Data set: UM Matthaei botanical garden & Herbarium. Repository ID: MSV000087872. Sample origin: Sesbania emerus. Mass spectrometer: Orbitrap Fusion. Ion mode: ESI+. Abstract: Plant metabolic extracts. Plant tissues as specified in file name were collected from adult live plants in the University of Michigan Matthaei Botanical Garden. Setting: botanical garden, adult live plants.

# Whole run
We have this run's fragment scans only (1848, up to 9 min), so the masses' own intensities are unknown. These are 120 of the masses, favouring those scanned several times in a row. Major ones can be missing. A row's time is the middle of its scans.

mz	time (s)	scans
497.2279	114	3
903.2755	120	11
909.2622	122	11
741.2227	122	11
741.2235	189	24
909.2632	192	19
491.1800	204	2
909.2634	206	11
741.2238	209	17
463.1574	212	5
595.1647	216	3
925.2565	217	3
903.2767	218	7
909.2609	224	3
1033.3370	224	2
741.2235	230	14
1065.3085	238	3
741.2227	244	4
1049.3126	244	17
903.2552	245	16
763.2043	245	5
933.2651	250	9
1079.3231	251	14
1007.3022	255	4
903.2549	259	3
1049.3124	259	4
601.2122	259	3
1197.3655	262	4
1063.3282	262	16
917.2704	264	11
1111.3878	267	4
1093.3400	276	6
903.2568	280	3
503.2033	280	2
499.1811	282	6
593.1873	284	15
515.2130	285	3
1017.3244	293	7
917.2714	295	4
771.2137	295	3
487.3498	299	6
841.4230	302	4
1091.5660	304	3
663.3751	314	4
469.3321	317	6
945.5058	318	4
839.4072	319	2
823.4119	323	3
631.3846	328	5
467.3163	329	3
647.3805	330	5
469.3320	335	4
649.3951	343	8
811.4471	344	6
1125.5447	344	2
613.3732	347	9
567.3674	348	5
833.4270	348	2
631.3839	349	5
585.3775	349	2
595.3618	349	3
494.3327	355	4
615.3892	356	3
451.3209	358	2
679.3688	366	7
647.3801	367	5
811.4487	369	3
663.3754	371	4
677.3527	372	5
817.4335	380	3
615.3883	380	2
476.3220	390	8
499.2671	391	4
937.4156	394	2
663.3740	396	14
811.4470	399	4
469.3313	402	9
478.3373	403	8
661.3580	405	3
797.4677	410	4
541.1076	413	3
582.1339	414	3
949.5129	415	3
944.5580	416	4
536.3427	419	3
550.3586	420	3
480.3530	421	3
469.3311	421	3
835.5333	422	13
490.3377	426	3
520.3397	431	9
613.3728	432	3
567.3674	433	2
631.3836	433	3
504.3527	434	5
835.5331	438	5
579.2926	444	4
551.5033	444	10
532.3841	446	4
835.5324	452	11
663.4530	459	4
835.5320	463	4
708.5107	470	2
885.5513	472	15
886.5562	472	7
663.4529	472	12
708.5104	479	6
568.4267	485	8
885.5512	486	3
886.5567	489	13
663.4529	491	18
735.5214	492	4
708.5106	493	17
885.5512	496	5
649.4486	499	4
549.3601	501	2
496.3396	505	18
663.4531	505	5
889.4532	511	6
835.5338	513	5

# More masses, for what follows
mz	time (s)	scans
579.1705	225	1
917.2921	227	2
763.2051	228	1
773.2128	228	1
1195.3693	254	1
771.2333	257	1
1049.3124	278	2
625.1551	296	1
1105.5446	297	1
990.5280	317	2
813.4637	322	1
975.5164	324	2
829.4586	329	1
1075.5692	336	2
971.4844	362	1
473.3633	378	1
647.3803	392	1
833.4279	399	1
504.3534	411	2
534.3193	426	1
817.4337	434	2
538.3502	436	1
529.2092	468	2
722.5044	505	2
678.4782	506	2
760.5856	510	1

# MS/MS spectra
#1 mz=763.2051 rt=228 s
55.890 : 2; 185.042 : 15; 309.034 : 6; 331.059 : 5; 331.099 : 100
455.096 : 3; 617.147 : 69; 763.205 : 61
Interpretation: Tentatively CC1OC(Oc2c(-c3ccc(O)cc3)oc3cc(OC4OC(CO)C(O)C(O)C4OC4OC(C)C(O)C(O)C4O)cc(O)c3c2=O)C(O)C(O)C1O or a related isomer (C33H40O19, [M+Na]+). Confidence 0.53. Likely class: Flavonoids.
Chance of each structure for C33H40O19 [M+Na]+:
- CC1OC(Oc2c(-c3ccc(O)cc3)oc3cc(OC4OC(CO)C(O)C(O)C4OC4OC(C)C(O)C(O)C4O)cc(O)c3c2=O)C(O)C(O)C1O, p=30%
- Kaempferol-3-Glucoside-2''-Rhamnoside-7-Rhamnoside, CC1OC(Oc2cc(O)c3c(=O)c(OC4OC(CO)C(O)C(O)C4OC4OC(C)C(O)C(O)C4O)c(-c4ccc(O)cc4)oc3c2)C(O)C(O)C1O, p=23%
- Kaempferol-3-O-robinoside-7-O-rhamnoside, CC1OC(OCC2OC(Oc3c(-c4ccc(O)cc4)oc4cc(OC5OC(C)C(O)C(O)C5O)cc(O)c4c3=O)C(O)C(O)C2O)C(O)C(O)C1O, p=19%
- not listed, p=28%
Assigned peaks:
- 763.205: C33H40NaO19+ precursor
- 617.147: C27H30NaO15+
- 331.099: C12H20NaO9+
- 185.042: C6H10NaO5+

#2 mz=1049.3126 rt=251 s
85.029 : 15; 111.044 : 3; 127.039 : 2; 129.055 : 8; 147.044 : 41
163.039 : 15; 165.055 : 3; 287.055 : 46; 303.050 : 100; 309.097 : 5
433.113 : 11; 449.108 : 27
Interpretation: Tentatively CC1OC(OCC2OC(Oc3c(-c4ccc(O)c(O)c4)oc4cc(OC5OC(C)C(O)C(O)C5O)cc(O)c4c3=O)C(OC3OC(C)C(O)C(O)C3O)C(O)C2OC(=O)C=Cc2ccc(O)cc2)C(O)C(O)C1O or a related isomer (C48H56O26, [M+H]+). Confidence 0.53. Likely class: Flavonoids.
Assigned peaks:
- 449.108: C21H21O11+
- 433.113: C21H21O10+
- 309.097: C15H17O7+
- 303.050: C15H11O7+
- 287.055: C15H11O6+
- 163.039: C9H7O3+
- 147.044: C9H7O2+
- 129.055: C6H9O3+
- 85.029: C4H5O2+

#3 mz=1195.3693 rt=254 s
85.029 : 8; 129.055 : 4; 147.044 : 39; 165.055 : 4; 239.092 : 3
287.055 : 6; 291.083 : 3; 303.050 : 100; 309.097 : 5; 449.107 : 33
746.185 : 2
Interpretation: Tentatively CC1OC(Oc2cc(O)c3c(=O)c(OC4OC(COC5OC(C)C(OC(=O)C=Cc6ccc(O)cc6)C(OC6OC(CO)C(O)C(O)C6O)C5O)C(O)C(O)C4OC4OC(C)C(O)C(O)C4O)c(-c4ccc(O)cc4)oc3c2)C(O)C(O)C1O or a related isomer (C54H66O30, [M+H]+). Confidence 0.51. Likely class: Flavonoids.
Chance of each structure for C54H66O30 [M+H]+:
- CC1OC(Oc2cc(O)c3c(=O)c(OC4OC(COC5OC(C)C(OC(=O)C=Cc6ccc(O)cc6)C(OC6OC(CO)C(O)C(O)C6O)C5O)C(O)C(O)C4OC4OC(C)C(O)C(O)C4O)c(-c4ccc(O)cc4)oc3c2)C(O)C(O)C1O, p=16%
- CC1OC(OCC2OC(Oc3c(-c4ccc(O)cc4)oc4cc(O)cc(OC5OC(CO)C(O)C(O)C5O)c4c3=O)C(OC3OC(C)C(O)C(OC4OC(C)C(O)C(O)C4OC(=O)C=Cc4ccc(O)cc4)C3O)C(O)C2O)C(O)C(O)C1O (in silico), p=4%
- not listed, p=80%
Assigned peaks:
- 449.107: C21H21O11+
- 309.097: C15H17O7+
- 303.050: C15H11O7+
- 287.055: C15H11O6+
- 165.055: C9H9O3+
- 147.044: C9H7O2+
- 129.055: C6H9O3+
- 85.029: C4H5O2+

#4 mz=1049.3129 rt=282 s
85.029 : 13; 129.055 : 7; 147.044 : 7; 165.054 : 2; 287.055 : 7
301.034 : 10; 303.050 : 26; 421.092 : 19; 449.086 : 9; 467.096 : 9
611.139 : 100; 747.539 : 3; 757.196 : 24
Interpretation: Tentatively CC1OC(OCC2OC(Oc3c(-c4ccc(O)c(O)c4)oc4cc(OC5OC(C)C(O)C(O)C5O)cc(O)c4c3=O)C(OC3OC(C)C(OC(=O)C=Cc4ccc(O)cc4)C(O)C3O)C(O)C2O)C(O)C(O)C1O or a related isomer (C48H56O26, [M+H]+). Confidence 0.52.
Assigned peaks:
- 757.196: C36H37O18+
- 611.139: C30H27O14+
- 467.096: C24H19O10+
- 449.086: C24H17O9+
- 421.092: C23H17O8+
- 303.050: C15H11O7+
- 301.034: C15H9O7+
- 287.055: C15H11O6+
- 147.044: C9H7O2+
- 129.055: C6H9O3+
- 85.029: C4H5O2+

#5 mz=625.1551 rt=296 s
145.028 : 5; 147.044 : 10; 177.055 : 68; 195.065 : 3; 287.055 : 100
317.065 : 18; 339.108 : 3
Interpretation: Tentatively COc1cc(C=CC(=O)OCC2OC(Oc3cc(O)c4c(=O)cc(-c5ccc(O)c(O)c5)oc4c3)C(O)C(O)C2O)ccc1O or a related isomer (C31H28O14, [M+H]+). Confidence 0.52.
Assigned peaks:
- 317.065: C16H13O7+
- 287.055: C15H11O6+
- 177.055: C10H9O3+
- 147.044: C9H7O2+
- 145.028: C9H5O2+

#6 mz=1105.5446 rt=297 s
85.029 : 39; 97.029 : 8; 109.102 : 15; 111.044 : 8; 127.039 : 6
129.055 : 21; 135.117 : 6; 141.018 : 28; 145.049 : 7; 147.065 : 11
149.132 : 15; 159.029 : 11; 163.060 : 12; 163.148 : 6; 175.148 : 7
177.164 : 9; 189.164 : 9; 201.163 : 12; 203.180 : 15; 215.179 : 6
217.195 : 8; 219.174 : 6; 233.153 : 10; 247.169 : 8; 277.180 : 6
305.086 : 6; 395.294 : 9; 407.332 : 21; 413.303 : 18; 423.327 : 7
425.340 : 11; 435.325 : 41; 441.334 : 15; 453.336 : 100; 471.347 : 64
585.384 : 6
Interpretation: Tentatively CC1OC(OC2C(OC3C(OC4CCC5(C)C(CCC6(C)C5CC=C5C7CC(C)(C(=O)OC8OC(CO)C(O)C(O)C8O)CC(O)C7(C)CCC56C)C4(C)CO)OC(C(=O)O)C(O)C3O)OCC(O)C2O)C(O)C(O)C1O or a related isomer (C53H84O24, [M+H]+). Confidence 0.52.
Assigned peaks:
- 471.347: C30H47O4+
- 453.336: C30H45O3+
- 435.325: C30H43O2+
- 425.340: C29H45O2+
- 423.327: C29H43O2+
- 407.332: C29H43O+
- 395.294: C27H39O2+
- 305.086: C12H17O9+
- 277.180: C17H25O3+
- 247.169: C16H23O2+
- 233.153: C15H21O2+
- 219.174: C15H23O+
- 217.195: C16H25+
- 215.179: C16H23+
- 203.180: C15H23+
- 201.163: C15H21+
- 189.164: C14H21+
- 177.164: C13H21+
- 175.148: C13H19+
- 163.148: C12H19+
- 163.060: C6H11O5+
- 159.029: C6H7O5+
- 149.132: C11H17+
- 147.065: C6H11O4+
- 145.049: C6H9O4+
- 141.018: C6H5O4+
- 135.117: C10H15+
- 129.055: C6H9O3+
- 127.039: C6H7O3+
- 111.044: C6H7O2+
- 109.102: C8H13+
- 97.029: C5H5O2+
- 85.029: C4H5O2+

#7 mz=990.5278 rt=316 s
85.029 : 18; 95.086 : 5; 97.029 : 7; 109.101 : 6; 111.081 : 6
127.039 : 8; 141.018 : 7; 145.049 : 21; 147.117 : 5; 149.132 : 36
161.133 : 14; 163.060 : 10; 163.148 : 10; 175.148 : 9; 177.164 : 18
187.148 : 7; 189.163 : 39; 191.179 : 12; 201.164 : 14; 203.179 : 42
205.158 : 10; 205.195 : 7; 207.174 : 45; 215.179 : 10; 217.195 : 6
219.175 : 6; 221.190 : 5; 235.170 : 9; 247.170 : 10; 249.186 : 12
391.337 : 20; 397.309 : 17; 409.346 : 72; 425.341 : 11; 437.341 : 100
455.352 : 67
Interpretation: Tentatively CC1(C)CCC2(C(=O)OC3OC(CO)C(O)C(O)C3O)CCC3(C)C(=CCC4C5(C)CCC(OC6OC(C(=O)O)C(O)C(O)C6OC6OC(CO)C(O)C(O)C6O)C(C)(CO)C5CCC43C)C2C1 or a related isomer (C48H76O20, [M+NH4]+). Confidence 0.53.
Chance of each structure for C48H76O20 [M+NH4]+:
- CC1(C)CCC2(C(=O)OC3OC(CO)C(O)C(O)C3O)CCC3(C)C(=CCC4C5(C)CCC(OC6OC(C(=O)O)C(O)C(O)C6OC6OC(CO)C(O)C(O)C6O)C(C)(CO)C5CCC43C)C2C1, p=10%
- CC1(C)CCC2(C(=O)OC3OC(CO)C(O)C(O)C3O)CCC3(C)C(=CCC4C5(C)CCC(OC6OC(C(=O)O)C(O)C(OC7OC(CO)C(O)C(O)C7O)C6O)C(C)(CO)C5CCC43C)C2C1, p=3%
- not listed, p=87%
Assigned peaks:
- 455.352: C30H47O3+
- 437.341: C30H45O2+
- 425.341: C29H45O2+
- 409.346: C29H45O+
- 397.309: C27H41O2+
- 391.337: C29H43+
- 249.186: C16H25O2+
- 247.170: C16H23O2+
- 235.170: C15H23O2+
- 221.190: C15H25O+
- 219.175: C15H23O+
- 217.195: C16H25+
- 215.179: C16H23+
- 207.174: C14H23O+
- 205.195: C15H25+
- 205.158: C14H21O+
- 203.179: C15H23+
- 201.164: C15H21+
- 191.179: C14H23+
- 189.163: C14H21+
- 187.148: C14H19+
- 177.164: C13H21+
- 175.148: C13H19+
- 163.148: C12H19+
- 163.060: C6H11O5+
- 161.133: C12H17+
- 149.132: C11H17+
- 147.117: C11H15+
- 145.049: C6H9O4+
- 141.018: C6H5O4+
- 127.039: C6H7O3+
- 111.081: C7H11O+
- 109.101: C8H13+
- 97.029: C5H5O2+
- 95.086: C7H11+
- 85.029: C4H5O2+

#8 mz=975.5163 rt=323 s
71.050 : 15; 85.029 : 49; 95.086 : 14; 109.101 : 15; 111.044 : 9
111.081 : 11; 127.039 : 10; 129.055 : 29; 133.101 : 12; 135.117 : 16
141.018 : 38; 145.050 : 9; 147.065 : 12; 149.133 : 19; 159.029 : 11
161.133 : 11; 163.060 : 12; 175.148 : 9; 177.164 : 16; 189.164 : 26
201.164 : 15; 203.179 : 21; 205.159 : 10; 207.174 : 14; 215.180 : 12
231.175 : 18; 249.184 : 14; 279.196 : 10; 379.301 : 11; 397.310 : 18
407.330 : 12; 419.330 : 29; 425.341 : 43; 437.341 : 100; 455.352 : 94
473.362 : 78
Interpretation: Tentatively CC1OC(OC2C(OC3C(OC4CCC5(C)C(CCC6(C)C5CC=C5C7CC(C)(CO)C(O)C(O)C7(C)CCC56C)C4(C)CO)OC(C(=O)O)C(O)C3O)OC(CO)C(O)C2O)C(O)C(O)C1O or a related isomer (C48H78O20, [M+H]+). Confidence 0.52. Likely class: Prenol lipids.
Assigned peaks:
- 473.362: C30H49O4+
- 455.352: C30H47O3+
- 437.341: C30H45O2+
- 425.341: C29H45O2+
- 419.330: C30H43O+
- 407.330: C29H43O+
- 397.310: C27H41O2+
- 379.301: C27H39O+
- 279.196: C17H27O3+
- 249.184: C16H25O2+
- 231.175: C16H23O+
- 215.180: C16H23+
- 207.174: C14H23O+
- 205.159: C14H21O+
- 203.179: C15H23+
- 201.164: C15H21+
- 189.164: C14H21+
- 177.164: C13H21+
- 175.148: C13H19+
- 163.060: C6H11O5+
- 161.133: C12H17+
- 159.029: C6H7O5+
- 149.133: C11H17+
- 147.065: C6H11O4+
- 145.050: C6H9O4+
- 141.018: C6H5O4+
- 135.117: C10H15+
- 133.101: C10H13+
- 129.055: C6H9O3+
- 127.039: C6H7O3+
- 111.081: C7H11O+
- 111.044: C6H7O2+
- 109.101: C8H13+
- 95.086: C7H11+
- 85.029: C4H5O2+
- 71.050: C4H7O+

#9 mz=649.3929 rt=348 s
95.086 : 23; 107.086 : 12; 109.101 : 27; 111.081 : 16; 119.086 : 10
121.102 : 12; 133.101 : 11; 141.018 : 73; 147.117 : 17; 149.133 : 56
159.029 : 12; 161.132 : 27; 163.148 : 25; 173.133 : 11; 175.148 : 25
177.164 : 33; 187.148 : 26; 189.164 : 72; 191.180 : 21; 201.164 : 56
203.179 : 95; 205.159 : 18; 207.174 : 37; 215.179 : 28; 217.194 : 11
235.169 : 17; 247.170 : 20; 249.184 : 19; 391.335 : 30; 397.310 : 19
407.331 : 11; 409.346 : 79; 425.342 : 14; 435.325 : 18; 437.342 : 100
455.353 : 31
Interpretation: CC1(C)CCC2(C(=O)O)CCC3(C)C(=CCC4C5(C)CCC(OC6OC(C(=O)O)C(O)C(O)C6O)C(C)(CO)C5CCC43C)C2C1 or a close isomer (C36H56O10, [M+H]+). Confidence 0.92.
Chance of each structure for C36H56O10 [M+H]+:
- CC1(C)CCC2(C(=O)O)CCC3(C)C(=CCC4C5(C)CCC(OC6OC(C(=O)O)C(O)C(O)C6O)C(C)(CO)C5CCC43C)C2C1, p=48%
- not listed, p=52%
Assigned peaks:
- 455.353: C30H47O3+
- 437.342: C30H45O2+
- 435.325: C30H43O2+
- 425.342: C29H45O2+
- 409.346: C29H45O+
- 407.331: C29H43O+
- 397.310: C27H41O2+
- 391.335: C29H43+
- 249.184: C16H25O2+
- 247.170: C16H23O2+
- 235.169: C15H23O2+
- 217.194: C16H25+
- 215.179: C16H23+
- 207.174: C14H23O+
- 205.159: C14H21O+
- 203.179: C15H23+
- 201.164: C15H21+
- 191.180: C14H23+
- 189.164: C14H21+
- 187.148: C14H19+
- 177.164: C13H21+
- 175.148: C13H19+
- 173.133: C13H17+
- 163.148: C12H19+
- 161.132: C12H17+
- 159.029: C6H7O5+
- 149.133: C11H17+
- 147.117: C11H15+
- 141.018: C6H5O4+
- 133.101: C10H13+
- 121.102: C9H13+
- 119.086: C9H11+
- 111.081: C7H11O+
- 109.101: C8H13+
- 107.086: C8H11+
- 95.086: C7H11+

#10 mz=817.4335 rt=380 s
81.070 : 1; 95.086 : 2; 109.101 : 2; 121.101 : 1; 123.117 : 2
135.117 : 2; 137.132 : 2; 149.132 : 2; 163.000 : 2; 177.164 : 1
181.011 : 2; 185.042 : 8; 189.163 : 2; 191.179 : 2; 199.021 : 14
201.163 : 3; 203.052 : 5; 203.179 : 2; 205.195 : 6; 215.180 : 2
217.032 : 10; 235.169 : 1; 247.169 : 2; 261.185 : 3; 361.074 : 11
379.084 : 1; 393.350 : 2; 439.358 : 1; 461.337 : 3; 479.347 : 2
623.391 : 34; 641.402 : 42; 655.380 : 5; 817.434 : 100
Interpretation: C42H66O14, [M+Na]+: Wedelin or an isomer (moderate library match). CC1(C)CCC2(C(=O)OC3OC(CO)C(O)C(O)C3O)CCC3(C)C(=CCC4C5(C)CCC(OC6OC(C(=O)O)C(O)C(O)C6O)C(C)(C)C5CCC43C)C2C1.
Assigned peaks:
- 817.434: C42H66NaO14+ precursor
- 641.402: C36H58NaO8+
- 623.391: C36H56NaO7+
- 461.337: C30H46NaO2+
- 261.185: C17H25O2+
- 247.169: C16H23O2+
- 217.032: C6H10NaO7+
- 215.180: C16H23+
- 205.195: C15H25+
- 203.179: C15H23+
- 201.163: C15H21+
- 199.021: C6H8NaO6+
- 191.179: C14H23+
- 189.163: C14H21+
- 185.042: C6H10NaO5+
- 163.000: C6H4NaO4+
- 149.132: C11H17+
- 137.132: C10H17+
- 135.117: C10H15+
- 123.117: C9H15+
- 121.101: C9H13+
- 109.101: C8H13+
- 95.086: C7H11+

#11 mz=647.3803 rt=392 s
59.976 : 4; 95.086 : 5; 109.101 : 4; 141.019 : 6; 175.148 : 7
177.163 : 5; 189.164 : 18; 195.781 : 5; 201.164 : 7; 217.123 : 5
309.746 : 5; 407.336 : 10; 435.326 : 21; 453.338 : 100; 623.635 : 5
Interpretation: Level 3: C36H54O10 | [M+H]+ | Monoglucuronylglycyrrhetinic acid or isomer | CC1(C(=O)O)CCC2(C)CCC3(C)C(=CC(=O)C4C5(C)CCC(OC6OC(C(=O)O)C(O)C(O)C6O)C(C)(C)C5CCC43C)C2C1.
Assigned peaks:
- 453.338: C30H45O3+
- 435.326: C30H43O2+
- 407.336: C22H47O6+
- 189.164: C14H21+
- 177.163: C13H21+
- 95.086: C7H11+

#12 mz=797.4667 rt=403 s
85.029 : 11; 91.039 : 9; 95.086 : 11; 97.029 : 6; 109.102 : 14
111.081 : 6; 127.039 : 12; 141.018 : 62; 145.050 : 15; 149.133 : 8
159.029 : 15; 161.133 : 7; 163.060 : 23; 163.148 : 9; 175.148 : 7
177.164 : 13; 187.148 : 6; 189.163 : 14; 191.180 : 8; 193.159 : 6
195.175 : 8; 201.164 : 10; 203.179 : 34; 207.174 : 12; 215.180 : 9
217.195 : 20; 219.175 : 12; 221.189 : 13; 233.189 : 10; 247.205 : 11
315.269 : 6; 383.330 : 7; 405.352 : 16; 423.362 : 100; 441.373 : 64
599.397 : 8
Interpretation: Tentatively Soyasaponin III, CC1(C)CC(O)C2(C)CCC3(C)C(=CCC4C5(C)CCC(OC6OC(C(=O)O)C(O)C(O)C6OC6OC(CO)C(O)C(O)C6O)C(C)(CO)C5CCC43C)C2C1 or a related isomer (C42H68O14, [M+H]+). Confidence 0.67.
Assigned peaks:
- 599.397: C36H55O7+
- 441.373: C30H49O2+
- 423.362: C30H47O+
- 405.352: C30H45+
- 383.330: C27H43O+
- 315.269: C22H35O+
- 247.205: C17H27O+
- 233.189: C16H25O+
- 221.189: C15H25O+
- 219.175: C15H23O+
- 217.195: C16H25+
- 215.180: C16H23+
- 207.174: C14H23O+
- 203.179: C15H23+
- 201.164: C15H21+
- 195.175: C13H23O+
- 193.159: C13H21O+
- 191.180: C14H23+
- 189.163: C14H21+
- 187.148: C14H19+
- 177.164: C13H21+
- 175.148: C13H19+
- 163.148: C12H19+
- 163.060: C6H11O5+
- 161.133: C12H17+
- 159.029: C6H7O5+
- 149.133: C11H17+
- 145.050: C6H9O4+
- 141.018: C6H5O4+
- 127.039: C6H7O3+
- 111.081: C7H11O+
- 109.102: C8H13+
- 97.029: C5H5O2+
- 95.086: C7H11+
- 91.039: C3H7O3+
- 85.029: C4H5O2+

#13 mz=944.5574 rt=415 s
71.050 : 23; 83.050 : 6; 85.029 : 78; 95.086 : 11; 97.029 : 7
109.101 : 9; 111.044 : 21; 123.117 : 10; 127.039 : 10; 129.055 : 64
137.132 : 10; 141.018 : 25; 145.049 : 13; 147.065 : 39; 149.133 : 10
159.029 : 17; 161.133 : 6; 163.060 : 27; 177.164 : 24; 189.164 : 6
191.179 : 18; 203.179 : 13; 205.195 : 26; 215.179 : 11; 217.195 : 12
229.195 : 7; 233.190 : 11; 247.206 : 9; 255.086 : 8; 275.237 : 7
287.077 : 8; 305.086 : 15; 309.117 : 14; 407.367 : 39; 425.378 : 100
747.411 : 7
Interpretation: Level 2: C48H78O17 | [M+NH4]+ | CC1OC(OC2C(OC3C(OC4CCC5(C)C(CCC6(C)C5CC=C5C7CC(C)(C)CC(O)C7(C)CCC56C)C4(C)C)OC(C(=O)O)C(O)C3O)OC(CO)C(O)C2O)C(O)C(O)C1O No standard was run, so an isomer is possible.
Assigned peaks:
- 425.378: C30H49O+
- 407.367: C30H47+
- 309.117: C12H21O9+
- 305.086: C12H17O9+
- 287.077: C12H15O8+
- 275.237: C19H31O+
- 255.086: C12H15O6+
- 247.206: C17H27O+
- 233.190: C16H25O+
- 229.195: C17H25+
- 217.195: C16H25+
- 215.179: C16H23+
- 205.195: C15H25+
- 203.179: C15H23+
- 191.179: C14H23+
- 177.164: C13H21+
- 163.060: C6H11O5+
- 159.029: C6H7O5+
- 147.065: C6H11O4+
- 145.049: C6H9O4+
- 141.018: C6H5O4+
- 129.055: C6H9O3+
- 127.039: C6H7O3+
- 111.044: C6H7O2+
- 109.101: C8H13+
- 85.029: C4H5O2+
- 71.050: C4H7O+

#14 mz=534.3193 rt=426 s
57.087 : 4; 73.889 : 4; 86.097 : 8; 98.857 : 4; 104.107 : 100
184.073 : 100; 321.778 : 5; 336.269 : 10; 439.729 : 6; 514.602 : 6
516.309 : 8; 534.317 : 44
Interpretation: Probably PC 18:2, C26H48NO8P, as [M+H]+. Confidence 0.87.
Assigned peaks:
- 534.317: C26H49NO8P+ precursor
- 516.309: C26H47NO7P+
- 336.269: C24H34N+
- 184.073: C5H15NO4P+
- 104.107: C5H14NO+
- 86.097: C5H12N+

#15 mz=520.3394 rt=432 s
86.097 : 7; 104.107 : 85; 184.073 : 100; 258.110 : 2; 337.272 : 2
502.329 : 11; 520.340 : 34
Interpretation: LPC 18:2, C26H50NO7P, [M+H]+; lysophosphatidylcholine by its class-specific fragments. Double-bond position and branching are not determined.
Assigned peaks:
- 520.340: C26H51NO7P+ precursor
- 502.329: C26H49NO6P+
- 184.073: C5H15NO4P+
- 104.107: C5H14NO+
- 86.097: C5H12N+

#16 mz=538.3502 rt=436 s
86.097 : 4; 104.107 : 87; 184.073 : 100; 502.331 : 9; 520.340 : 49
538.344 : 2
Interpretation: Probably LPC 18:1;O, C26H52NO8P, as [M+H]+. Confidence 0.90.
Assigned peaks:
- 538.344: C26H53NO8P+ precursor
- 520.340: C26H51NO7P+
- 502.331: C26H49NO6P+
- 184.073: C5H15NO4P+
- 104.107: C5H14NO+
- 86.097: C5H12N+

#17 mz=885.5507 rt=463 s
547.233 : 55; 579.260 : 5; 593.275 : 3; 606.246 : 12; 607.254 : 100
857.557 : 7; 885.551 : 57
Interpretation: Tentatively Pheophytin-b, C=Cc1c(C)c2cc3nc(c4c5[nH]c(cc6nc(cc1[nH]2)C(C=O)=C6CC)c(C)c5C(=O)C4C(=O)OC)C(CCC(=O)OCC=C(C)CCCC(C)CCCC(C)CCCC(C)C)C3C or a related isomer (C55H72N4O6, [M+H]+). Confidence 0.67.
Assigned peaks:
- 885.551: C55H73N4O6+ precursor
- 857.557: C54H73N4O5+
- 607.254: C35H35N4O6+
- 606.246: C35H34N4O6+•
- 579.260: C34H35N4O5+
- 547.233: C33H31N4O4+

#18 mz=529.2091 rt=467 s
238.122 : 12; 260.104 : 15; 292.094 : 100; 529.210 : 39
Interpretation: [M+Na]+ of C32H30N2O4; best candidate, uncertain: Asperphenamate, O=C(NC(COC(=O)C(Cc1ccccc1)NC(=O)c1ccccc1)Cc1ccccc1)c1ccccc1. Confidence 0.67. Likely class: Carboxylic acids and derivatives.
Chance of each structure for C32H30N2O4 [M+Na]+:
- Asperphenamate, O=C(NC(COC(=O)C(Cc1ccccc1)NC(=O)c1ccccc1)Cc1ccccc1)c1ccccc1, p=67%
- Aurantiamide benzoate, O=C(NC(Cc1ccccc1)C(=O)NC(COC(=O)c1ccccc1)Cc1ccccc1)c1ccccc1, p=4%
- not listed, p=29%
Assigned peaks:
- 529.210: C32H30N2NaO4+ precursor
- 292.094: C16H15NNaO3+
- 260.104: C16H15NNaO+
- 238.122: C16H16NO+

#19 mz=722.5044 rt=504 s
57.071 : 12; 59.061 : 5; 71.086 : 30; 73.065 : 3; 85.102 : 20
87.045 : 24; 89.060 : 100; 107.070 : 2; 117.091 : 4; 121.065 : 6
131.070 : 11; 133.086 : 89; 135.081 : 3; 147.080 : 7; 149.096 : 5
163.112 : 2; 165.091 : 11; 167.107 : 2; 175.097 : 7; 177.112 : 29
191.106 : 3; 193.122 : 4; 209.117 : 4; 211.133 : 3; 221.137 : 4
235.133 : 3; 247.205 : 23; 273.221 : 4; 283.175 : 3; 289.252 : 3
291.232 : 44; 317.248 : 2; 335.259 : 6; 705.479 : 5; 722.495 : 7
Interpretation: Tentatively CCCCCCCCCc1ccc(OCCOCCOCCOCCOCCOCCOCCOCCOCCOCCOCCO)cc1 or a related isomer (C37H68O12, [M+NH4]+). Confidence 0.52. Likely class: Phenol ethers.
Chance of each structure for C37H68O12 [M+NH4]+:
- CCCCCCCCCc1ccc(OCCOCCOCCOCCOCCOCCOCCOCCOCCOCCOCCO)cc1, p=37%
- CCCCCCC(C)(C)c1ccc(OCCOCCOCCOCCOCCOCCOCCOCCOCCOCCOCCO)cc1, p=11%
- CCC(C)CCC(CC)c1ccc(OCCOCCOCCOCCOCCOCCOCCOCCOCCOCCOCCO)cc1, p=6%
- not listed, p=46%
Assigned peaks:
- 705.479: C37H69O12+
- 335.259: C21H35O3+
- 291.232: C19H31O2+
- 273.221: C19H29O+
- 247.205: C17H27O+
- 209.117: C12H17O3+
- 177.112: C8H17O4+
- 175.097: C8H15O4+
- 165.091: C10H13O2+
- 149.096: C10H13O+
- 147.080: C10H11O+
- 133.086: C6H13O3+
- 131.070: C6H11O3+
- 121.065: C8H9O+
- 89.060: C4H9O2+
- 87.045: C4H7O2+
- 85.102: C6H13+
- 71.086: C5H11+
- 57.071: C4H9+

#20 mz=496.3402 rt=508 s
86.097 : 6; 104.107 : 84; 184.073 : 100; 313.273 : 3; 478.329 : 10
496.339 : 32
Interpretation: Lipid: LPC 16:0 (C24H50NO7P, [M+H]+).
Assigned peaks:
- 496.339: C24H51NO7P+ precursor
- 478.329: C24H49NO6P+
- 184.073: C5H15NO4P+
- 104.107: C5H14NO+
- 86.097: C5H12N+

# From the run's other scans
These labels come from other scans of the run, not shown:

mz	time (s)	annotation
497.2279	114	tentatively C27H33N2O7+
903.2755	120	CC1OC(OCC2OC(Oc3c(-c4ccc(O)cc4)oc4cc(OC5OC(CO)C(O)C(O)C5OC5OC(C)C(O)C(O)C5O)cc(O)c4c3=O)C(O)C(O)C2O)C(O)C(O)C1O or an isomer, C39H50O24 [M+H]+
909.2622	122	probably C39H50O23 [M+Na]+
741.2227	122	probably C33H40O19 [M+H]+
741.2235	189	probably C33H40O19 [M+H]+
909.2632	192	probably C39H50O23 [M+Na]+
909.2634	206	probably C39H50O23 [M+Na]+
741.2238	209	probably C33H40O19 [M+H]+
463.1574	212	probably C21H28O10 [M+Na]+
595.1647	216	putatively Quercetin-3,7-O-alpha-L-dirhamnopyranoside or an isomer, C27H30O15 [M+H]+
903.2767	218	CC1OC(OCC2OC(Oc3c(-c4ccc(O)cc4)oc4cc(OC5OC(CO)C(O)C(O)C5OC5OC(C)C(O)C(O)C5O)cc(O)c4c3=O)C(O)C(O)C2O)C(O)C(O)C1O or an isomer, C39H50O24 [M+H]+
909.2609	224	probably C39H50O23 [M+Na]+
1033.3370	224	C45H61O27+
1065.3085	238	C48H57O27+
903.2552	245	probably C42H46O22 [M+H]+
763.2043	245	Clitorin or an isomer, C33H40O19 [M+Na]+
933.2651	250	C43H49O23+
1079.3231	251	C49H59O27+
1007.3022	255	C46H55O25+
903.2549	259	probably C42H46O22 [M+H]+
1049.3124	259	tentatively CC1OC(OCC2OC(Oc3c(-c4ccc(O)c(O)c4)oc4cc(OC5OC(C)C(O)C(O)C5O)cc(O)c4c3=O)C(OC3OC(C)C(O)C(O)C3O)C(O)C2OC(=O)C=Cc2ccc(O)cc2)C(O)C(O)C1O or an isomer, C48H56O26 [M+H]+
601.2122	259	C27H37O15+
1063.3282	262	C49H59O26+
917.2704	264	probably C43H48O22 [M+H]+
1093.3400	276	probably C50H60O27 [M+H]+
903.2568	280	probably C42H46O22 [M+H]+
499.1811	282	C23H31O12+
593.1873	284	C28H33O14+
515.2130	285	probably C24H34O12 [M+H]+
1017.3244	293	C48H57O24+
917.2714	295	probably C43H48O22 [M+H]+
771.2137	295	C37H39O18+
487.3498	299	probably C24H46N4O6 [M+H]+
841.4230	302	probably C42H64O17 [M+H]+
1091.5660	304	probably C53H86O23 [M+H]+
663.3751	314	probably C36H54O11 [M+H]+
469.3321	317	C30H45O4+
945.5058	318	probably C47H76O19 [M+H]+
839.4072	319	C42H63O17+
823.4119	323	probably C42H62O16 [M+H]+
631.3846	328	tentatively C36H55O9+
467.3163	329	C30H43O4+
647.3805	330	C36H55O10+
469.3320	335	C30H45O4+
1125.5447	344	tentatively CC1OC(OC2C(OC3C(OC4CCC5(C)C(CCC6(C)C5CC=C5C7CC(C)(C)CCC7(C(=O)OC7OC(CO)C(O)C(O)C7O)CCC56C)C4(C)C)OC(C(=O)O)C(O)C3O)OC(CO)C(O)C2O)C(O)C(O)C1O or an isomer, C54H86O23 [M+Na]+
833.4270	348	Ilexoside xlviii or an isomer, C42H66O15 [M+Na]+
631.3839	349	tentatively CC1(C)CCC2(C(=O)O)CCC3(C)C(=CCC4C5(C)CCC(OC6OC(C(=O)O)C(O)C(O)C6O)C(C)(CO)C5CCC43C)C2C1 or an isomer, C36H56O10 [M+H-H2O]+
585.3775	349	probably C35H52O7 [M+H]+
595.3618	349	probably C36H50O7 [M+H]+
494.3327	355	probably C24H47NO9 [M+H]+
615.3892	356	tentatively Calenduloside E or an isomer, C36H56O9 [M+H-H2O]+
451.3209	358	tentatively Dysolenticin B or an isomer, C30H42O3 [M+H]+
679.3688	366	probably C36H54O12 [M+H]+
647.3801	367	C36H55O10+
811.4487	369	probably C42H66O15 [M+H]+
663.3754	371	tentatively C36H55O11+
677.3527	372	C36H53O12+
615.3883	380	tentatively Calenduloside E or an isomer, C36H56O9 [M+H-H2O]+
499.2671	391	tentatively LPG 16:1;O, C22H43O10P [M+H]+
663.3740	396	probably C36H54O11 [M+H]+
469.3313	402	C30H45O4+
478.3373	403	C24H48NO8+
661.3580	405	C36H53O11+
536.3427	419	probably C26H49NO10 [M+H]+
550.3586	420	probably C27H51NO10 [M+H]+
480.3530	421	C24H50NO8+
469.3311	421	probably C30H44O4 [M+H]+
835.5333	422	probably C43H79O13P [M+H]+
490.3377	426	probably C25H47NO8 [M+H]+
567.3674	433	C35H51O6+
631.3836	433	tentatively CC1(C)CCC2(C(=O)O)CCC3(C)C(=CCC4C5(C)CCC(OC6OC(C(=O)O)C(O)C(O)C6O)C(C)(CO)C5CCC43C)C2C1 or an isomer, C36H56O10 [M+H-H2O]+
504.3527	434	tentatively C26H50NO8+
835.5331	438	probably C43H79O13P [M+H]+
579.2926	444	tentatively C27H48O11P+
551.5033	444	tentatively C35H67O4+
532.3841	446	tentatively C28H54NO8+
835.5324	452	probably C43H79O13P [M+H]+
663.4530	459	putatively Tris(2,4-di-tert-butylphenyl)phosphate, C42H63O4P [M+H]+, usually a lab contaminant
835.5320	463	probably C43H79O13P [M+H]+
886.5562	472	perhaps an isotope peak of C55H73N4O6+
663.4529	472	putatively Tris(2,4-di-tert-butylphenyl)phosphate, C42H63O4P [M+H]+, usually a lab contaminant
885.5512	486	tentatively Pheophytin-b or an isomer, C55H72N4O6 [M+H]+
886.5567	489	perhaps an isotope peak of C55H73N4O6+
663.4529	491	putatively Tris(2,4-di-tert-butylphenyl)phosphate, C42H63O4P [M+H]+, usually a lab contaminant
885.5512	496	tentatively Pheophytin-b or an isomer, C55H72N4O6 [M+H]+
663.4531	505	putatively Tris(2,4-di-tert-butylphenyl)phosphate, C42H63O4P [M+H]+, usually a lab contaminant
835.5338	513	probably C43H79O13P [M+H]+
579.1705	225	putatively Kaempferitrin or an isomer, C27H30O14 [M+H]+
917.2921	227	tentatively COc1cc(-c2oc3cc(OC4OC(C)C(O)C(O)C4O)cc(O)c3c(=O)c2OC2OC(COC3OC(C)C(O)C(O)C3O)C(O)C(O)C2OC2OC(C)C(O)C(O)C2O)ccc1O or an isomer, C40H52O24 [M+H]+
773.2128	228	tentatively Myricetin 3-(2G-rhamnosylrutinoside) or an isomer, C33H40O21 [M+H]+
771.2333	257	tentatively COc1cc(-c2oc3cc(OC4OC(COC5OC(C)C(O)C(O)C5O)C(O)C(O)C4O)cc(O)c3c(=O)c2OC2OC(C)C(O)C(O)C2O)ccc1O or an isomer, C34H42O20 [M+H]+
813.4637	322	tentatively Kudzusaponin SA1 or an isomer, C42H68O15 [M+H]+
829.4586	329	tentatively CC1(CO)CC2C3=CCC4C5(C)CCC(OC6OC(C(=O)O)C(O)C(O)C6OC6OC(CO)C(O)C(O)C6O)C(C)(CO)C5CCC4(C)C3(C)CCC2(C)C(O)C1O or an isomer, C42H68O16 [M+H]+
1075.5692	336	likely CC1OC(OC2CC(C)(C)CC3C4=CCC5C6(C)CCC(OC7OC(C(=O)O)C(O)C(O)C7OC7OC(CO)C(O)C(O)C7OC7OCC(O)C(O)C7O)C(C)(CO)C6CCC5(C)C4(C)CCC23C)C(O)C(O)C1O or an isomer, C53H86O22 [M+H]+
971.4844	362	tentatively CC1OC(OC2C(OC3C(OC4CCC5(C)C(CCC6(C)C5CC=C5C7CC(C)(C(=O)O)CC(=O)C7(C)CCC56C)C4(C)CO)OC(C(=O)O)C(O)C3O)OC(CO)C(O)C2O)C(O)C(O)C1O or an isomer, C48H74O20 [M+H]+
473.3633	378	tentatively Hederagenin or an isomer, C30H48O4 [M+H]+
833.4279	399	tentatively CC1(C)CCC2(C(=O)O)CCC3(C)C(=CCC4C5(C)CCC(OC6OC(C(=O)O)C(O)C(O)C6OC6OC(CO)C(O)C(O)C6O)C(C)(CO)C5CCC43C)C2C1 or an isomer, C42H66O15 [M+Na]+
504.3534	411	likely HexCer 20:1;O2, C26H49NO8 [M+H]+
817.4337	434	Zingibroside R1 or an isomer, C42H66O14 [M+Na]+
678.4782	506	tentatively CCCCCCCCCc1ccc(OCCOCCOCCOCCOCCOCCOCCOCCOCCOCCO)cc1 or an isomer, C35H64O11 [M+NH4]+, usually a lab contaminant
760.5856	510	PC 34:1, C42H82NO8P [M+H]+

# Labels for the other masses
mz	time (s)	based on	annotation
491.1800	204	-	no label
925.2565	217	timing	probably [M+Na]+ of the molecule that gives 903.2767 (C39H50O24)
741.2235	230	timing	probably [M+H]+ of the molecule that gives 763.2051 (C33H40O19)
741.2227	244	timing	probably [M+H]+ of the molecule that gives 763.2043 (Clitorin or an isomer)
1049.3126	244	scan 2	tentatively CC1OC(OCC2OC(Oc3c(-c4ccc(O)c(O)c4)oc4cc(OC5OC(C)C(O)C(O)C5O)cc(O)c4c3=O)C(OC3OC(C)C(O)C(O)C3O)C(O)C2OC(=O)C=Cc2ccc(O)cc2)C(O)C(O)C1O or an isomer, C48H56O26 [M+H]+
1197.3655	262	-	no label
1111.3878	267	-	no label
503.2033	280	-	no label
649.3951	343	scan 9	CC1(C)CCC2(C(=O)O)CCC3(C)C(=CCC4C5(C)CCC(OC6OC(C(=O)O)C(O)C(O)C6O)C(C)(CO)C5CCC43C)C2C1 or an isomer, C36H56O10 [M+H]+
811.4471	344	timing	probably [M+H]+ of the molecule that gives 833.4270 (Ilexoside xlviii or an isomer)
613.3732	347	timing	probably [M+H-2H2O]+ of the molecule that gives 649.3951 (C36H56O10)
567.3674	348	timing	probably [M+H-H2O]+ of the molecule that gives 585.3775 (C35H52O7)
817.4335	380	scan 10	tentatively Wedelin or an isomer, C42H66O14 [M+Na]+
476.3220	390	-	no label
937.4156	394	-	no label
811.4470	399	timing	probably [M+H]+ of the molecule that gives 833.4279 (C42H66O15)
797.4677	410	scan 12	tentatively Soyasaponin III or an isomer, C42H68O14 [M+H]+
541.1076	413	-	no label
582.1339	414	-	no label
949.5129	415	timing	probably [M+Na]+ of the molecule that gives 944.5580 (C48H78O17)
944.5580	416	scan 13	putatively CC1OC(OC2C(OC3C(OC4CCC5(C)C(CCC6(C)C5CC=C5C7CC(C)(C)CC(O)C7(C)CCC56C)C4(C)C)OC(C(=O)O)C(O)C3O)OC(CO)C(O)C2O)C(O)C(O)C1O or an isomer, C48H78O17 [M+NH4]+
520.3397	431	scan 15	LPC 18:2, C26H50NO7P [M+H]+
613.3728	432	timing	probably [M+H-2H2O]+ of the molecule that gives 631.3836 (C36H56O10)
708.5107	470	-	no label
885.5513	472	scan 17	tentatively Pheophytin-b or an isomer, C55H72N4O6 [M+H]+
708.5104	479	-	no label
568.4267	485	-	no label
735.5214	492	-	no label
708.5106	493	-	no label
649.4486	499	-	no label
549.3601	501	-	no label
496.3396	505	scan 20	LPC 16:0, C24H50NO7P [M+H]+
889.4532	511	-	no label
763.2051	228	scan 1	tentatively CC1OC(Oc2c(-c3ccc(O)cc3)oc3cc(OC4OC(CO)C(O)C(O)C4OC4OC(C)C(O)C(O)C4O)cc(O)c3c2=O)C(O)C(O)C1O or an isomer, C33H40O19 [M+Na]+
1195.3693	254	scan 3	tentatively CC1OC(Oc2cc(O)c3c(=O)c(OC4OC(COC5OC(C)C(OC(=O)C=Cc6ccc(O)cc6)C(OC6OC(CO)C(O)C(O)C6O)C5O)C(O)C(O)C4OC4OC(C)C(O)C(O)C4O)c(-c4ccc(O)cc4)oc3c2)C(O)C(O)C1O or an isomer, C54H66O30 [M+H]+
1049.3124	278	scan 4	tentatively CC1OC(OCC2OC(Oc3c(-c4ccc(O)c(O)c4)oc4cc(OC5OC(C)C(O)C(O)C5O)cc(O)c4c3=O)C(OC3OC(C)C(OC(=O)C=Cc4ccc(O)cc4)C(O)C3O)C(O)C2O)C(O)C(O)C1O or an isomer, C48H56O26 [M+H]+
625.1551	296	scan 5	tentatively COc1cc(C=CC(=O)OCC2OC(Oc3cc(O)c4c(=O)cc(-c5ccc(O)c(O)c5)oc4c3)C(O)C(O)C2O)ccc1O or an isomer, C31H28O14 [M+H]+
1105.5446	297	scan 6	tentatively CC1OC(OC2C(OC3C(OC4CCC5(C)C(CCC6(C)C5CC=C5C7CC(C)(C(=O)OC8OC(CO)C(O)C(O)C8O)CC(O)C7(C)CCC56C)C4(C)CO)OC(C(=O)O)C(O)C3O)OCC(O)C2O)C(O)C(O)C1O or an isomer, C53H84O24 [M+H]+
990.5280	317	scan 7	tentatively CC1(C)CCC2(C(=O)OC3OC(CO)C(O)C(O)C3O)CCC3(C)C(=CCC4C5(C)CCC(OC6OC(C(=O)O)C(O)C(O)C6OC6OC(CO)C(O)C(O)C6O)C(C)(CO)C5CCC43C)C2C1 or an isomer, C48H76O20 [M+NH4]+
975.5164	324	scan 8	tentatively CC1OC(OC2C(OC3C(OC4CCC5(C)C(CCC6(C)C5CC=C5C7CC(C)(CO)C(O)C(O)C7(C)CCC56C)C4(C)CO)OC(C(=O)O)C(O)C3O)OC(CO)C(O)C2O)C(O)C(O)C1O or an isomer, C48H78O20 [M+H]+
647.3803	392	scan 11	tentatively Monoglucuronylglycyrrhetinic acid or an isomer, C36H54O10 [M+H]+
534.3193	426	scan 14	likely PC 18:2, C26H48NO8P [M+H]+
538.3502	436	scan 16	likely LPC 18:1;O, C26H52NO8P [M+H]+
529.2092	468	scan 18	tentatively Asperphenamate, C32H30N2O4 [M+Na]+
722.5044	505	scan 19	tentatively CCCCCCCCCc1ccc(OCCOCCOCCOCCOCCOCCOCCOCCOCCOCCOCCO)cc1 or an isomer, C37H68O12 [M+NH4]+, usually a lab contaminant

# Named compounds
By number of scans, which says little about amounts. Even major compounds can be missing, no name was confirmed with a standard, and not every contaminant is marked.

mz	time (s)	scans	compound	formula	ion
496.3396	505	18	LPC 16:0	C24H50NO7P	[M+H]+
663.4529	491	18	putatively Tris(2,4-di-tert-butylphenyl)phosphate, usually a lab contaminant	C42H63O4P	[M+H]+
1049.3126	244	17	tentatively CC1OC(OCC2OC(Oc3c(-c4ccc(O)c(O)c4)oc4cc(OC5OC(C)C(O)C(O)C5O)cc(O)c4c3=O)C(OC3OC(C)C(O)C(O)C3O)C(O)C2OC(=O)C=Cc2ccc(O)cc2)C(O)C(O)C1O or an isomer	C48H56O26	[M+H]+
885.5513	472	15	tentatively Pheophytin-b or an isomer	C55H72N4O6	[M+H]+
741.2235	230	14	tentatively CC1OC(Oc2c(-c3ccc(O)cc3)oc3cc(OC4OC(CO)C(O)C(O)C4OC4OC(C)C(O)C(O)C4O)cc(O)c3c2=O)C(O)C(O)C1O or an isomer	C33H40O19	probably [M+H]+
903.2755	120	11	CC1OC(OCC2OC(Oc3c(-c4ccc(O)cc4)oc4cc(OC5OC(CO)C(O)C(O)C5OC5OC(C)C(O)C(O)C5O)cc(O)c4c3=O)C(O)C(O)C2O)C(O)C(O)C1O or an isomer	C39H50O24	[M+H]+
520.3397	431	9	LPC 18:2	C26H50NO7P	[M+H]+
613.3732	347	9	CC1(C)CCC2(C(=O)O)CCC3(C)C(=CCC4C5(C)CCC(OC6OC(C(=O)O)C(O)C(O)C6O)C(C)(CO)C5CCC43C)C2C1 or an isomer	C36H56O10	probably [M+H-2H2O]+
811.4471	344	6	Ilexoside xlviii or an isomer	C42H66O15	probably [M+H]+
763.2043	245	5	Clitorin or an isomer	C33H40O19	[M+Na]+
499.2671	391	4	tentatively LPG 16:1;O	C22H43O10P	[M+H]+
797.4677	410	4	tentatively Soyasaponin III or an isomer	C42H68O14	[M+H]+
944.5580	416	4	putatively CC1OC(OC2C(OC3C(OC4CCC5(C)C(CCC6(C)C5CC=C5C7CC(C)(C)CC(O)C7(C)CCC56C)C4(C)C)OC(C(=O)O)C(O)C3O)OC(CO)C(O)C2O)C(O)C(O)C1O or an isomer	C48H78O17	[M+NH4]+
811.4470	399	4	tentatively CC1(C)CCC2(C(=O)O)CCC3(C)C(=CCC4C5(C)CCC(OC6OC(C(=O)O)C(O)C(O)C6OC6OC(CO)C(O)C(O)C6O)C(C)(CO)C5CCC43C)C2C1 or an isomer	C42H66O15	probably [M+H]+
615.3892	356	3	tentatively Calenduloside E or an isomer	C36H56O9	[M+H-H2O]+
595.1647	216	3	putatively Quercetin-3,7-O-alpha-L-dirhamnopyranoside or an isomer	C27H30O15	[M+H]+
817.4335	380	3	tentatively Wedelin or an isomer	C42H66O14	[M+Na]+
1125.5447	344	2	tentatively CC1OC(OC2C(OC3C(OC4CCC5(C)C(CCC6(C)C5CC=C5C7CC(C)(C)CCC7(C(=O)OC7OC(CO)C(O)C(O)C7O)CCC56C)C4(C)C)OC(C(=O)O)C(O)C3O)OC(CO)C(O)C2O)C(O)C(O)C1O or an isomer	C54H86O23	[M+Na]+
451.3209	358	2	tentatively Dysolenticin B or an isomer	C30H42O3	[M+H]+
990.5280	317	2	tentatively CC1(C)CCC2(C(=O)OC3OC(CO)C(O)C(O)C3O)CCC3(C)C(=CCC4C5(C)CCC(OC6OC(C(=O)O)C(O)C(O)C6OC6OC(CO)C(O)C(O)C6O)C(C)(CO)C5CCC43C)C2C1 or an isomer	C48H76O20	[M+NH4]+
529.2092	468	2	tentatively Asperphenamate	C32H30N2O4	[M+Na]+
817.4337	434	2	Zingibroside R1 or an isomer	C42H66O14	[M+Na]+
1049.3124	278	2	tentatively CC1OC(OCC2OC(Oc3c(-c4ccc(O)c(O)c4)oc4cc(OC5OC(C)C(O)C(O)C5O)cc(O)c4c3=O)C(OC3OC(C)C(OC(=O)C=Cc4ccc(O)cc4)C(O)C3O)C(O)C2O)C(O)C(O)C1O or an isomer	C48H56O26	[M+H]+
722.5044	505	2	tentatively CCCCCCCCCc1ccc(OCCOCCOCCOCCOCCOCCOCCOCCOCCOCCOCCO)cc1 or an isomer, usually a lab contaminant	C37H68O12	[M+NH4]+
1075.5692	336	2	likely CC1OC(OC2CC(C)(C)CC3C4=CCC5C6(C)CCC(OC7OC(C(=O)O)C(O)C(O)C7OC7OC(CO)C(O)C(O)C7OC7OCC(O)C(O)C7O)C(C)(CO)C6CCC5(C)C4(C)CCC23C)C(O)C(O)C1O or an isomer	C53H86O22	[M+H]+
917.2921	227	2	tentatively COc1cc(-c2oc3cc(OC4OC(C)C(O)C(O)C4O)cc(O)c3c(=O)c2OC2OC(COC3OC(C)C(O)C(O)C3O)C(O)C(O)C2OC2OC(C)C(O)C(O)C2O)ccc1O or an isomer	C40H52O24	[M+H]+
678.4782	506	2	tentatively CCCCCCCCCc1ccc(OCCOCCOCCOCCOCCOCCOCCOCCOCCOCCO)cc1 or an isomer, usually a lab contaminant	C35H64O11	[M+NH4]+
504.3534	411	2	likely HexCer 20:1;O2	C26H49NO8	[M+H]+
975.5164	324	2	tentatively CC1OC(OC2C(OC3C(OC4CCC5(C)C(CCC6(C)C5CC=C5C7CC(C)(CO)C(O)C(O)C7(C)CCC56C)C4(C)CO)OC(C(=O)O)C(O)C3O)OC(CO)C(O)C2O)C(O)C(O)C1O or an isomer	C48H78O20	[M+H]+
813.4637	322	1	tentatively Kudzusaponin SA1 or an isomer	C42H68O15	[M+H]+
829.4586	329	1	tentatively CC1(CO)CC2C3=CCC4C5(C)CCC(OC6OC(C(=O)O)C(O)C(O)C6OC6OC(CO)C(O)C(O)C6O)C(C)(CO)C5CCC4(C)C3(C)CCC2(C)C(O)C1O or an isomer	C42H68O16	[M+H]+
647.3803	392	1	tentatively Monoglucuronylglycyrrhetinic acid or an isomer	C36H54O10	[M+H]+
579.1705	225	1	putatively Kaempferitrin or an isomer	C27H30O14	[M+H]+
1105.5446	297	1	tentatively CC1OC(OC2C(OC3C(OC4CCC5(C)C(CCC6(C)C5CC=C5C7CC(C)(C(=O)OC8OC(CO)C(O)C(O)C8O)CC(O)C7(C)CCC56C)C4(C)CO)OC(C(=O)O)C(O)C3O)OCC(O)C2O)C(O)C(O)C1O or an isomer	C53H84O24	[M+H]+
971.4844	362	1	tentatively CC1OC(OC2C(OC3C(OC4CCC5(C)C(CCC6(C)C5CC=C5C7CC(C)(C(=O)O)CC(=O)C7(C)CCC56C)C4(C)CO)OC(C(=O)O)C(O)C3O)OC(CO)C(O)C2O)C(O)C(O)C1O or an isomer	C48H74O20	[M+H]+
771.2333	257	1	tentatively COc1cc(-c2oc3cc(OC4OC(COC5OC(C)C(O)C(O)C5O)C(O)C(O)C4O)cc(O)c3c(=O)c2OC2OC(C)C(O)C(O)C2O)ccc1O or an isomer	C34H42O20	[M+H]+
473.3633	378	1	tentatively Hederagenin or an isomer	C30H48O4	[M+H]+
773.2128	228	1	tentatively Myricetin 3-(2G-rhamnosylrutinoside) or an isomer	C33H40O21	[M+H]+
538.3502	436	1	likely LPC 18:1;O	C26H52NO8P	[M+H]+
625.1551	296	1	tentatively COc1cc(C=CC(=O)OCC2OC(Oc3cc(O)c4c(=O)cc(-c5ccc(O)c(O)c5)oc4c3)C(O)C(O)C2O)ccc1O or an isomer	C31H28O14	[M+H]+
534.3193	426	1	likely PC 18:2	C26H48NO8P	[M+H]+
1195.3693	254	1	tentatively CC1OC(Oc2cc(O)c3c(=O)c(OC4OC(COC5OC(C)C(OC(=O)C=Cc6ccc(O)cc6)C(OC6OC(CO)C(O)C(O)C6O)C5O)C(O)C(O)C4OC4OC(C)C(O)C(O)C4O)c(-c4ccc(O)cc4)oc3c2)C(O)C(O)C1O or an isomer	C54H66O30	[M+H]+
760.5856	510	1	PC 34:1	C42H82NO8P	[M+H]+